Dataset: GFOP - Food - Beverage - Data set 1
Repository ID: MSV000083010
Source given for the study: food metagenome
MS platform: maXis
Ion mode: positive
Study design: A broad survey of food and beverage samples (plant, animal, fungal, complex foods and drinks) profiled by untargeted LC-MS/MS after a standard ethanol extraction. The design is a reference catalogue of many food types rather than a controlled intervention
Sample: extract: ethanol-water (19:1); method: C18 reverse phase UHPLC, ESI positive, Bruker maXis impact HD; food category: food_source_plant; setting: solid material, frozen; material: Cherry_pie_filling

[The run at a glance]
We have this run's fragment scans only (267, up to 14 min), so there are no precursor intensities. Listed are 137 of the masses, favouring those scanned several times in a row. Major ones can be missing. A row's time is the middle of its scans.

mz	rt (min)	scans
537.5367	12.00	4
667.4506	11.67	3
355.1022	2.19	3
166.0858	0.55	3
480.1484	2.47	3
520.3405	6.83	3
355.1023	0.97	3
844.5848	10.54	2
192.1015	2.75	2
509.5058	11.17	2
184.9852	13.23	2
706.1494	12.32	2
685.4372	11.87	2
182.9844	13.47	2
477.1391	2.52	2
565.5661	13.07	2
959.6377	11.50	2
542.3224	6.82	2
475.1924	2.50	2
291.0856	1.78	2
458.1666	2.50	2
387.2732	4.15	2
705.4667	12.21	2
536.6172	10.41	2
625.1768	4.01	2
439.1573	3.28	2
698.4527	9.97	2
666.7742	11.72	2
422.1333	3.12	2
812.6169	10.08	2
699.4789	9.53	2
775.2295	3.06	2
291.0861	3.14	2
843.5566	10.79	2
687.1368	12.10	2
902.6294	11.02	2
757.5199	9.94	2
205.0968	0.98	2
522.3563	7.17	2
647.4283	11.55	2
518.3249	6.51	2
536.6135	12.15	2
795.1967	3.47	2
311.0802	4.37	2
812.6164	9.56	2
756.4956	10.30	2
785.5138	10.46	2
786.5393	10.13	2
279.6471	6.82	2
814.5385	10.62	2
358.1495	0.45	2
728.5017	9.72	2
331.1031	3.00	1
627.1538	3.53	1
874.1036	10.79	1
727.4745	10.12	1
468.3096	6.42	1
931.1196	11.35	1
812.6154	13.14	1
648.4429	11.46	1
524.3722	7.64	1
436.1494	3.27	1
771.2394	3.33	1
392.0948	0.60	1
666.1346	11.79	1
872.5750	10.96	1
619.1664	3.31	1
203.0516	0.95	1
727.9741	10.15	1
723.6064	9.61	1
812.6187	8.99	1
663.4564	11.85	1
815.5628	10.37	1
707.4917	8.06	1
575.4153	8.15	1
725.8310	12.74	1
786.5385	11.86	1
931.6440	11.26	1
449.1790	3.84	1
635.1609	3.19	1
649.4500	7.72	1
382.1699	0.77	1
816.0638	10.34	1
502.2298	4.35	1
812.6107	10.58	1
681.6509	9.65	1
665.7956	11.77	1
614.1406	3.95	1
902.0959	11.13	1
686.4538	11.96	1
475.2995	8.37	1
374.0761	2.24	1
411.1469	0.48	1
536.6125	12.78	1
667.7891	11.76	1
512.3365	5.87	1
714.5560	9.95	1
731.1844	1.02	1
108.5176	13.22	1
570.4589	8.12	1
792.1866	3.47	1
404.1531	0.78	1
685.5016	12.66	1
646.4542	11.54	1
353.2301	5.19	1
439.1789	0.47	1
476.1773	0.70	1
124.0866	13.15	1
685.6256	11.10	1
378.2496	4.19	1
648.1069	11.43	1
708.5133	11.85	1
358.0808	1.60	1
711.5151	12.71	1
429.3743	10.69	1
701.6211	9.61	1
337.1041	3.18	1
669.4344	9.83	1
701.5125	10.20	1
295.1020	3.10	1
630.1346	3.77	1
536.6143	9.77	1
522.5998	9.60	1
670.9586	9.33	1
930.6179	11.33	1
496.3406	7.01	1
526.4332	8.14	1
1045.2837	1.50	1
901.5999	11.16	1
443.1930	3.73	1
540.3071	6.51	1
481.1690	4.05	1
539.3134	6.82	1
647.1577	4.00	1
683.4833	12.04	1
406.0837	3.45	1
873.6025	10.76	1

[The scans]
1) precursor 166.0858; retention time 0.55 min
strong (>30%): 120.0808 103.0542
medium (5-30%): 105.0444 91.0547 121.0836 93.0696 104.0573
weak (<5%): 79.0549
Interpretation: Putatively Phenylalanine (C9H11NO2, [M+H]+): NC(Cc1ccccc1)C(=O)O. Compound class: Organic acids and derivatives > Carboxylic acids and derivatives.
Fragment ions: 120.0808 C8H10N+ phenylalanine immonium | 103.0542 C8H7+ (CH5NO2 lost) | 93.0696 C7H9+ (piece *Cc1ccccc1) | 91.0547 C7H7+ benzyl/tropylium | 79.0549 C6H7+ (piece *c1ccccc1)

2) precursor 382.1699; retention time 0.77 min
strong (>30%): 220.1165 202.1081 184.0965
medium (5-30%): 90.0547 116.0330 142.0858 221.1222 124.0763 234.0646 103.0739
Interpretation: Tentatively CC(C)(COC1OC(CO)C(O)C(O)C1O)C(O)C(=O)NCCC(=O)O or a related isomer (C15H27NO10, [M+H]+). Estimated probability 0.56. Class: Fatty Acyls.
Fragment ions: 220.1165 C9H18NO5+ (C6H10O5 lost) | 202.1081 C9H16NO4+ (C6H12O6 lost) | 184.0965 C9H14NO3+ (C6H14O7 lost) | 142.0858 C7H12NO2+ | 124.0763 C7H10NO+ | 116.0330 C4H6NO3+ | 103.0739 C5H11O2+ | 90.0547 C3H8NO2+
Possible structures for C15H27NO10 [M+H]+ (probability): CC(C)(COC1OC(CO)C(O)C(O)C1O)C(O)C(=O)NCCC(=O)O, p=24% | other, p=76%

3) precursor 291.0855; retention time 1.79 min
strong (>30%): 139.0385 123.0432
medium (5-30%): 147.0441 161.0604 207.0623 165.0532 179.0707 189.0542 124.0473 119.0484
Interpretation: [M+H]+ of epicatechin (C15H14O6); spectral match. Oc1cc(O)c2c(c1)OC(c1ccc(O)c(O)c1)C(O)C2 Ambiguous: 3`,4,4`,5,7-Pentahydroxyflavan (Oc1cc(O)c2c(c1)OC(c1ccc(O)c(O)c1)CC2O) fits too. Compound class: Phenylpropanoids and polyketides / Flavonoids.
Fragment ions: 189.0542 C11H9O3+ (C4H6O3 lost) | 179.0707 C10H11O3+ (C5H4O3 lost) | 165.0532 C9H9O3+ (C6H6O3 lost) | 161.0604 C10H9O2+ (C5H6O4 lost) | 147.0441 C9H7O2+ (C6H8O4 lost) | 139.0385 C7H7O3+ (C8H8O3 lost) | 123.0432 C7H7O2+ (C8H8O4 lost) | 119.0484 C8H7O+ (C7H8O5 lost)

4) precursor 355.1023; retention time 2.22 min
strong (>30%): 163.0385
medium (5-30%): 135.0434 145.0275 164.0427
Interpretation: Neutral formula C16H18O9 ([M+H]+); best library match Chlorogenic Acid, SMILES O=C(C=Cc1ccc(O)c(O)c1)OC1CC(O)(C(=O)O)CC(O)C1O. The isomer Cryptochlorogenic acid (O=C(C=Cc1ccc(O)c(O)c1)OC1C(O)CC(O)(C(=O)O)CC1O) fits about as well. (Organic oxygen compounds > Organooxygen compounds).
Fragment ions: 163.0385 C9H7O3+ (C7H12O6 lost) | 145.0275 C9H5O2+ | 135.0434 C8H7O2+

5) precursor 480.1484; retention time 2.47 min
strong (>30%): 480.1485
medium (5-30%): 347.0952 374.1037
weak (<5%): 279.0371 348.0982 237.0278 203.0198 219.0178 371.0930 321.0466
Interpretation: amygdalin, N#CC(OC1OC(COC2OC(CO)C(O)C(O)C2O)C(O)C(O)C1O)c1ccccc1 or a close isomer (C20H27NO11, [M+Na]+). Estimated probability 0.98. Class: Organooxygen compounds.
Fragment ions: 480.1485 C20H27NNaO11+ precursor | 374.1037 C13H21NNaO10+ (C7H6O lost) | 371.0930 C14H20NaO10+ (C6H7NO lost) | 321.0466 C11H13O11+ (C9H14NNa lost) | 203.0198 C7H7O7+
Possible structures for C20H27NO11 [M+Na]+ (probability): amygdalin, N#CC(OC1OC(COC2OC(CO)C(O)C(O)C2O)C(O)C(O)C1O)c1ccccc1, p=47% | other, p=53%

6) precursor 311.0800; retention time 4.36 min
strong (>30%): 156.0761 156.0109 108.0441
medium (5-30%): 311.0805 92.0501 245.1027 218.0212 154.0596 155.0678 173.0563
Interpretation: [M+H]+ of C12H14N4O4S, probably Sulfadimethoxine, COc1cc(NS(=O)(=O)c2ccc(N)cc2)nc(OC)n1. Estimated probability 0.79. Class: Benzene and substituted derivatives.
Fragment ions: 311.0805 C12H15N4O4S+ precursor | 245.1027 C12H13N4O2+ (H2O2S lost) | 218.0212 C6H8N3O4S+ (piece *S(=O)(=O)Nc1cc(OC)nc(OC)n1) | 173.0563 C6H9N2O4+ (C6H6N2S lost) | 156.0761 C6H10N3O2+ (piece *Nc1cc(OC)nc(OC)n1) | 156.0109 C6H6NO2S+ (piece *S(=O)(=O)c1ccc(N)cc1) | 154.0596 C6H8N3O2+ (piece *Nc1cc(OC)nc(OC)n1) | 108.0441 C6H6NO+ | 92.0501 C6H6N+ (piece *c1ccc(N)cc1)
Possible structures for C12H14N4O4S [M+H]+ (probability): Sulfadimethoxine, COc1cc(NS(=O)(=O)c2ccc(N)cc2)nc(OC)n1, p=79% | sulphamoprine, COc1cc(OC)nc(NS(=O)(=O)c2ccc(N)cc2)n1, p=9% | Sulfadoxine, COc1ncnc(NS(=O)(=O)c2ccc(N)cc2)c1OC, p=5% | other, p=7%

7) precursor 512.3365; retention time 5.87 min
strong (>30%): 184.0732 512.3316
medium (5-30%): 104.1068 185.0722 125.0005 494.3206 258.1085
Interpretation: Tentatively the lipid LPC 16:0;O (C24H50NO8P, [M+H]+). Estimated probability 0.99.
Fragment ions: 512.3316 C24H51NO8P+ precursor | 494.3206 C24H49NO7P+ (H2O lost) | 258.1085 C8H21NO6P+ | 184.0732 C5H15NO4P+ | 125.0005 C2H6O4P+ | 104.1068 C5H14NO+

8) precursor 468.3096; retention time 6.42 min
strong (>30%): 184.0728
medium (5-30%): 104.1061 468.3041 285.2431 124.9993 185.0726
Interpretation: [M+H]+ of LPC 14:0, C22H46NO7P (rule-based lipid annotation).
Fragment ions: 468.3041 C22H47NO7P+ precursor | 285.2431 C17H33O3+ (C5H14NO4P lost) | 184.0728 C5H15NO4P+ | 124.9993 C2H6O4P+ | 104.1061 C5H14NO+

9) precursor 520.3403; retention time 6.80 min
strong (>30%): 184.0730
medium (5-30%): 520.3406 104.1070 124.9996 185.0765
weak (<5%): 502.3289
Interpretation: [M+H]+ of LPC 18:2, C26H50NO7P (rule-based lipid annotation).
Fragment ions: 520.3406 C26H51NO7P+ precursor | 502.3289 C26H49NO6P+ (H2O lost) | 184.0730 C5H15NO4P+ | 124.9996 C2H6O4P+ | 104.1070 C5H14NO+

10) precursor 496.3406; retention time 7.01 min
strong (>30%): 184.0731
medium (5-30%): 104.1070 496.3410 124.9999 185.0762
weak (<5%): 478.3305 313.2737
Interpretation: Lipid: LPC 16:0 (C24H50NO7P, [M+H]+). Branching and the place of the chain on the backbone are not determined.
Fragment ions: 496.3410 C24H51NO7P+ precursor | 478.3305 C24H49NO6P+ (H2O lost) | 313.2737 C19H37O3+ (C5H14NO4P lost) | 184.0731 C5H15NO4P+ | 124.9999 C2H6O4P+ | 104.1070 C5H14NO+

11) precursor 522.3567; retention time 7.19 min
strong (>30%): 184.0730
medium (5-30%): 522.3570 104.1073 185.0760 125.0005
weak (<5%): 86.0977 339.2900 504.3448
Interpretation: Level 3: LPC 18:1 | C26H52NO7P | [M+H]+. Double-bond position and branching are not determined.
Fragment ions: 522.3570 C26H53NO7P+ precursor | 504.3448 C26H51NO6P+ (H2O lost) | 339.2900 C21H39O3+ (C5H14NO4P lost) | 184.0730 C5H15NO4P+ | 125.0005 C2H6O4P+ | 104.1073 C5H14NO+

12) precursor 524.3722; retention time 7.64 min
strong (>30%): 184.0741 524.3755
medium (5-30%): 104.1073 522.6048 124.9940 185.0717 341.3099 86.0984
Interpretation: [M+H]+ of LPC 18:0, C26H54NO7P (rule-based lipid annotation).
Fragment ions: 524.3755 C26H55NO7P+ precursor | 104.1073 C5H14NO+

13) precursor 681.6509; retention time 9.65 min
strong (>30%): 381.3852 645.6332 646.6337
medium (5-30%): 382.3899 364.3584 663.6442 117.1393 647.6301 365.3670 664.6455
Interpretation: Tentatively CCCCCCC(O)CCCCCCCCCCC(=O)NCCCCCCNC(=O)CCCCCCCCCCC(O)CCCCCC or a related isomer (C42H84N2O4, [M+H]+). Estimated probability 0.51. Class: Fatty Acyls.
Fragment ions: 381.3852 C24H49N2O+ | 364.3584 C24H46NO+ | 117.1393 C6H17N2+

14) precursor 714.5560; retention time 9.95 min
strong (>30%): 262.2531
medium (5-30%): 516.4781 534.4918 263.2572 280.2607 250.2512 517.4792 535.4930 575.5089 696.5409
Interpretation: Tentatively the lipid HexCer 34:2;O3 (C40H75NO9, [M+H]+). Estimated probability 0.52.
Fragment ions: 696.5409 C40H74NO8+ (H2O lost) | 516.4781 C34H62NO2+ (C6H14O7 lost) | 280.2607 C18H34NO+ | 262.2531 C18H32N+ | 250.2512 C17H32N+

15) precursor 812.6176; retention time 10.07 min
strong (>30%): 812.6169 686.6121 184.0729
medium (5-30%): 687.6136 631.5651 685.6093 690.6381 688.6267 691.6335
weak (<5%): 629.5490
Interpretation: Level 3: PC 38:3 | C46H86NO8P | [M+H]+. Only the total of carbons and double bonds is known.
Fragment ions: 812.6169 C46H87NO8P+ precursor | 690.6381 C44H84NO4+ (C2H3O4P lost) | 685.6093 C45H81O4+ (CH6NO4P lost) | 631.5651 C41H75O4+ (C5H12NO4P lost) | 629.5490 C41H73O4+ (C5H14NO4P lost) | 184.0729 C5H15NO4P+

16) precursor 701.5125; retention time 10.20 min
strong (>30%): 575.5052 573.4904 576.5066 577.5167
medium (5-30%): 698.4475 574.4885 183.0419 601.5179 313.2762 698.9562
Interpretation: Tentatively 1-palmitoyl-2-linoleoyl-glycero-3-phosphoethanol, CCCCCC=CCC=CCCCCCCCC(=O)OC(COC(=O)CCCCCCCCCCCCCCC)COP(=O)(O)OCC or a related isomer (C39H73O8P, [M+H]+). Estimated probability 0.53. Class: Glycerophospholipids.
Fragment ions: 601.5179 C39H69O4+ | 577.5167 C37H69O4+ (C2H5O4P lost) | 575.5052 C37H67O4+ (C2H7O4P lost) | 573.4904 C37H65O4+ | 183.0419 C5H12O5P+

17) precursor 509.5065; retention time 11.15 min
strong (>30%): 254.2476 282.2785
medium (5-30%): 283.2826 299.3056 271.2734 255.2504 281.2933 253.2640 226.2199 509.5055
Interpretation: Tentatively N-[2-(tetradecanoylamino)ethyl]hexadecanamide, CCCCCCCCCCCCCCCC(=O)NCCNC(=O)CCCCCCCCCCCCC or a related isomer (C32H64N2O2, [M+H]+). Estimated probability 0.50. Class: Fatty Acyls.
Fragment ions: 509.5055 C32H65N2O2+ precursor | 299.3056 C18H39N2O+ | 282.2785 C18H36NO+ | 281.2933 C18H37N2+ | 271.2734 C16H35N2O+ | 254.2476 C16H32NO+ | 253.2640 C16H33N2+

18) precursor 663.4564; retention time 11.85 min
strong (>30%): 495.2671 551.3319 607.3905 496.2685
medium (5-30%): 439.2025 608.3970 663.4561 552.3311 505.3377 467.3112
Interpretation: C42H63O4P, seen as [M+H]+. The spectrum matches Tris(2,4-di-tert-butylphenyl)phosphate, CC(C)(C)c1ccc(OP(=O)(Oc2ccc(C(C)(C)C)cc2C(C)(C)C)Oc2ccc(C(C)(C)C)cc2C(C)(C)C)c(C(C)(C)C)c1 (MSI level 2). Stereochemistry is not determined. Compound class: Organic acids and derivatives / Organic phosphoric acids and derivatives.
Fragment ions: 663.4561 C42H64O4P+ precursor | 607.3905 C38H56O4P+ (C4H8 lost) | 495.2671 C30H40O4P+ (C12H24 lost) | 439.2025 C26H32O4P+

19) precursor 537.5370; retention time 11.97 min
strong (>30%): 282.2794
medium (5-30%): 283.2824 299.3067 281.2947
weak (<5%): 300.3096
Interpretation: Tentatively N-[2-(hexadecanoylamino)ethyl]hexadecanamide, CCCCCCCCCCCCCCCC(=O)NCCNC(=O)CCCCCCCCCCCCCCC or a related isomer (C34H68N2O2, [M+H]+). Estimated probability 0.68. Class: Fatty Acyls.
Fragment ions: 299.3067 C18H39N2O+ | 282.2794 C18H36NO+ | 281.2947 C18H37N2+

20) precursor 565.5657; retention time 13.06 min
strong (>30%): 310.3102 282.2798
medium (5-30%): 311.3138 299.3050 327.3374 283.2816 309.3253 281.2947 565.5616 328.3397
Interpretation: Tentatively N-[2-(hexadecanoylamino)ethyl]octadecanamide, CCCCCCCCCCCCCCCCCC(=O)NCCNC(=O)CCCCCCCCCCCCCCC or a related isomer (C36H72N2O2, [M+H]+). Estimated probability 0.64. Class: Fatty Acyls.
Fragment ions: 565.5616 C36H73N2O2+ precursor | 327.3374 C20H43N2O+ | 310.3102 C20H40NO+ | 309.3253 C20H41N2+ | 299.3050 C18H39N2O+ | 282.2798 C18H36NO+ | 281.2947 C18H37N2+

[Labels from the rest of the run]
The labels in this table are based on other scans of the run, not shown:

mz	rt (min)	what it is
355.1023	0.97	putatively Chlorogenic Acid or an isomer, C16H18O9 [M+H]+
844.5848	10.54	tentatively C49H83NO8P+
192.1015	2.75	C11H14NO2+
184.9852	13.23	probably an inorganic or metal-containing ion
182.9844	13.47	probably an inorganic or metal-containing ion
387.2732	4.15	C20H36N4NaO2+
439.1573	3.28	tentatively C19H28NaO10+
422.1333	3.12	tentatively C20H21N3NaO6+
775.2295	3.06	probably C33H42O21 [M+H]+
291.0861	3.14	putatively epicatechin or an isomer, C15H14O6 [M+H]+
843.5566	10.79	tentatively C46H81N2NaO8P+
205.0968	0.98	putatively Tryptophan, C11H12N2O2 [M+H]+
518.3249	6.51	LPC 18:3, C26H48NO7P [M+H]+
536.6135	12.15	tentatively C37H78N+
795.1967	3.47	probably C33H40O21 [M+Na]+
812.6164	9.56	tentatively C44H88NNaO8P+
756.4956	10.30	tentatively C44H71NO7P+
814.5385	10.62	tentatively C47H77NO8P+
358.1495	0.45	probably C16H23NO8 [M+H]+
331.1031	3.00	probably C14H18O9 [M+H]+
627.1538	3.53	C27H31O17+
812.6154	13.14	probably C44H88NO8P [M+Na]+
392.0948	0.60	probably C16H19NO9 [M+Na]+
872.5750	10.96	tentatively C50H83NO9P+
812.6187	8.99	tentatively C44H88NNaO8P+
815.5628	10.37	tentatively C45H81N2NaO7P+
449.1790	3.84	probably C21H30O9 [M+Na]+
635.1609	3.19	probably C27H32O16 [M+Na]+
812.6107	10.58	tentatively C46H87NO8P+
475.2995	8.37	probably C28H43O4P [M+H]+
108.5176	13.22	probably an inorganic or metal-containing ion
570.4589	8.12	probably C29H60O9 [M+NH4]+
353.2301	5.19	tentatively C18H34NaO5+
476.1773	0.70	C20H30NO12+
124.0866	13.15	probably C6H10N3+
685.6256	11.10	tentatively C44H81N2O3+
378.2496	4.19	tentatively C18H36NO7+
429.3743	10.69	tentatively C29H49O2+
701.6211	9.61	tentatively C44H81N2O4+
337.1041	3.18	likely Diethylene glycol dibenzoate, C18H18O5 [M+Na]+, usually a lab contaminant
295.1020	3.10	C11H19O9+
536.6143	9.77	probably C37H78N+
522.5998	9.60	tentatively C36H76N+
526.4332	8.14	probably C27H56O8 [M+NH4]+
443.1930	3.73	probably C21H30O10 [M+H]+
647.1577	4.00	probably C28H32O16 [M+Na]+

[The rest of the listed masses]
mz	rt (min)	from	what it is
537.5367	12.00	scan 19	tentatively N-[2-(hexadecanoylamino)ethyl]hexadecanamide or an isomer, C34H68N2O2 [M+H]+, usually a lab contaminant
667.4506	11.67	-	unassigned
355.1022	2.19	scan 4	putatively Chlorogenic Acid or an isomer, C16H18O9 [M+H]+
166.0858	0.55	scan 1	putatively Phenylalanine, C9H11NO2 [M+H]+
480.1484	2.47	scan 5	amygdalin or an isomer, C20H27NO11 [M+Na]+
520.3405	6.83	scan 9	LPC 18:2, C26H50NO7P [M+H]+
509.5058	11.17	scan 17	tentatively N-[2-(tetradecanoylamino)ethyl]hexadecanamide or an isomer, C32H64N2O2 [M+H]+, usually a lab contaminant
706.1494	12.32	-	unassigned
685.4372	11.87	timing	probably [M+Na]+ of the molecule that gives 663.4564 (putatively Tris(2,4-di-tert-butylphenyl)phosphate), usually a lab contaminant
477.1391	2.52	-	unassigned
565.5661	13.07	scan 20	tentatively N-[2-(hexadecanoylamino)ethyl]octadecanamide or an isomer, C36H72N2O2 [M+H]+, usually a lab contaminant
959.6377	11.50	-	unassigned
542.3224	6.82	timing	probably [M+Na]+ of the molecule that gives 520.3405 (LPC 18:2)
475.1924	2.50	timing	probably [M+NH4]+ of the molecule that gives 480.1484 (amygdalin or an isomer)
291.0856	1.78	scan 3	putatively epicatechin or an isomer, C15H14O6 [M+H]+
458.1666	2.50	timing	probably [M+H]+ of the molecule that gives 480.1484 (amygdalin or an isomer)
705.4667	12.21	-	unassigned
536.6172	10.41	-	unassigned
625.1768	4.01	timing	probably [M+H]+ of the molecule that gives 647.1577 (C28H32O16)
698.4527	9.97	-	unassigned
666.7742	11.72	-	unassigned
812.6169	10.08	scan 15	PC 38:3, C46H86NO8P [M+H]+
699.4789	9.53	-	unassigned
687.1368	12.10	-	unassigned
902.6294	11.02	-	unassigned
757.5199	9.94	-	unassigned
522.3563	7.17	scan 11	LPC 18:1, C26H52NO7P [M+H]+
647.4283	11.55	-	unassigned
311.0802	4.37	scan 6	likely Sulfadimethoxine, C12H14N4O4S [M+H]+, often an added standard
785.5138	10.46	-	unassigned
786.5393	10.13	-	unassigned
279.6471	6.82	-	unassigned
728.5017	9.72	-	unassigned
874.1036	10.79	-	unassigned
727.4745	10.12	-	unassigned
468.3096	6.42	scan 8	LPC 14:0, C22H46NO7P [M+H]+
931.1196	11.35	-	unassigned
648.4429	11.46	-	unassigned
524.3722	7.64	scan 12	LPC 18:0, C26H54NO7P [M+H]+
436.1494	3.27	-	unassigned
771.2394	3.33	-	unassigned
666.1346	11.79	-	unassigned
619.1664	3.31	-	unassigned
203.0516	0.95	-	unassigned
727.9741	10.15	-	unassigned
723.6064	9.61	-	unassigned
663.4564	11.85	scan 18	putatively Tris(2,4-di-tert-butylphenyl)phosphate, C42H63O4P [M+H]+, usually a lab contaminant
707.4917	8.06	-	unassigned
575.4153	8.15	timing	probably [M+Na]+ of the molecule that gives 570.4589 (C29H60O9)
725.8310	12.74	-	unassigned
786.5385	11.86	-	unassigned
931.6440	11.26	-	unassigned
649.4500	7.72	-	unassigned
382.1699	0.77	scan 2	tentatively CC(C)(COC1OC(CO)C(O)C(O)C1O)C(O)C(=O)NCCC(=O)O or an isomer, C15H27NO10 [M+H]+
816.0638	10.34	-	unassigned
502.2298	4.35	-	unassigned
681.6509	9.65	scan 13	tentatively CCCCCCC(O)CCCCCCCCCCC(=O)NCCCCCCNC(=O)CCCCCCCCCCC(O)CCCCCC or an isomer, C42H84N2O4 [M+H]+, usually a lab contaminant
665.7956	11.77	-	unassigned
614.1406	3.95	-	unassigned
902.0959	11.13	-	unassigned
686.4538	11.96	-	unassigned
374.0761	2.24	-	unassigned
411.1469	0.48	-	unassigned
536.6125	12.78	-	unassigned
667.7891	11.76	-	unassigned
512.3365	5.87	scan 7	tentatively LPC 16:0;O, C24H50NO8P [M+H]+
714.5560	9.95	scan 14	tentatively HexCer 34:2;O3, C40H75NO9 [M+H]+
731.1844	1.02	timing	probably [2M+Na]+ of the molecule that gives 355.1023 (putatively Chlorogenic Acid or an isomer)
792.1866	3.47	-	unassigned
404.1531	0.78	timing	probably [M+Na]+ of the molecule that gives 382.1699 (C15H27NO10)
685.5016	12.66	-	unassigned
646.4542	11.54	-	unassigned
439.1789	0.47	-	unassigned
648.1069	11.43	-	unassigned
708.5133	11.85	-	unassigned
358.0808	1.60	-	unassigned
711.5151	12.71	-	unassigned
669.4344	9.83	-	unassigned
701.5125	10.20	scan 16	tentatively 1-palmitoyl-2-linoleoyl-glycero-3-phosphoethanol or an isomer, C39H73O8P [M+H]+
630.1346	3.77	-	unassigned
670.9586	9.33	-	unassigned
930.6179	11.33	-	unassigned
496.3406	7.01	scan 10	LPC 16:0, C24H50NO7P [M+H]+
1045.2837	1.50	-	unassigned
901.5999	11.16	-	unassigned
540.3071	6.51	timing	probably [M+Na]+ of the molecule that gives 518.3249 (LPC 18:3)
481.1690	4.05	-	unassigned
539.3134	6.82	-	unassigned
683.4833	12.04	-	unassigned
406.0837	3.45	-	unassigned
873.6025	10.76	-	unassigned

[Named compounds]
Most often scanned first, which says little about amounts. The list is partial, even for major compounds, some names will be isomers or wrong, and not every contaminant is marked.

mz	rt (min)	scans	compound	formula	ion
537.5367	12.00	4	tentatively N-[2-(hexadecanoylamino)ethyl]hexadecanamide or an isomer, usually a lab contaminant	C34H68N2O2	[M+H]+
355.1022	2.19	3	putatively Chlorogenic Acid or an isomer	C16H18O9	[M+H]+
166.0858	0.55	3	putatively Phenylalanine	C9H11NO2	[M+H]+
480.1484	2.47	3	amygdalin or an isomer	C20H27NO11	[M+Na]+
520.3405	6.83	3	LPC 18:2	C26H50NO7P	[M+H]+
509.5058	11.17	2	tentatively N-[2-(tetradecanoylamino)ethyl]hexadecanamide or an isomer, usually a lab contaminant	C32H64N2O2	[M+H]+
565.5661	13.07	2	tentatively N-[2-(hexadecanoylamino)ethyl]octadecanamide or an isomer, usually a lab contaminant	C36H72N2O2	[M+H]+
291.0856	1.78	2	putatively epicatechin or an isomer	C15H14O6	[M+H]+
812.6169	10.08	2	PC 38:3	C46H86NO8P	[M+H]+
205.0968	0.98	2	putatively Tryptophan	C11H12N2O2	[M+H]+
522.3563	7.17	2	LPC 18:1	C26H52NO7P	[M+H]+
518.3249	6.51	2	LPC 18:3	C26H48NO7P	[M+H]+
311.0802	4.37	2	likely Sulfadimethoxine, often an added standard	C12H14N4O4S	[M+H]+
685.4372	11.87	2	putatively Tris(2,4-di-tert-butylphenyl)phosphate, usually a lab contaminant	C42H63O4P	probably [M+Na]+
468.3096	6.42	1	LPC 14:0	C22H46NO7P	[M+H]+
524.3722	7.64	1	LPC 18:0	C26H54NO7P	[M+H]+
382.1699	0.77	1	tentatively CC(C)(COC1OC(CO)C(O)C(O)C1O)C(O)C(=O)NCCC(=O)O or an isomer	C15H27NO10	[M+H]+
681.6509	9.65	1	tentatively CCCCCCC(O)CCCCCCCCCCC(=O)NCCCCCCNC(=O)CCCCCCCCCCC(O)CCCCCC or an isomer, usually a lab contaminant	C42H84N2O4	[M+H]+
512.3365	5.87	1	tentatively LPC 16:0;O	C24H50NO8P	[M+H]+
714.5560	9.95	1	tentatively HexCer 34:2;O3	C40H75NO9	[M+H]+
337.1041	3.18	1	likely Diethylene glycol dibenzoate, usually a lab contaminant	C18H18O5	[M+Na]+
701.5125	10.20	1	tentatively 1-palmitoyl-2-linoleoyl-glycero-3-phosphoethanol or an isomer	C39H73O8P	[M+H]+
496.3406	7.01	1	LPC 16:0	C24H50NO7P	[M+H]+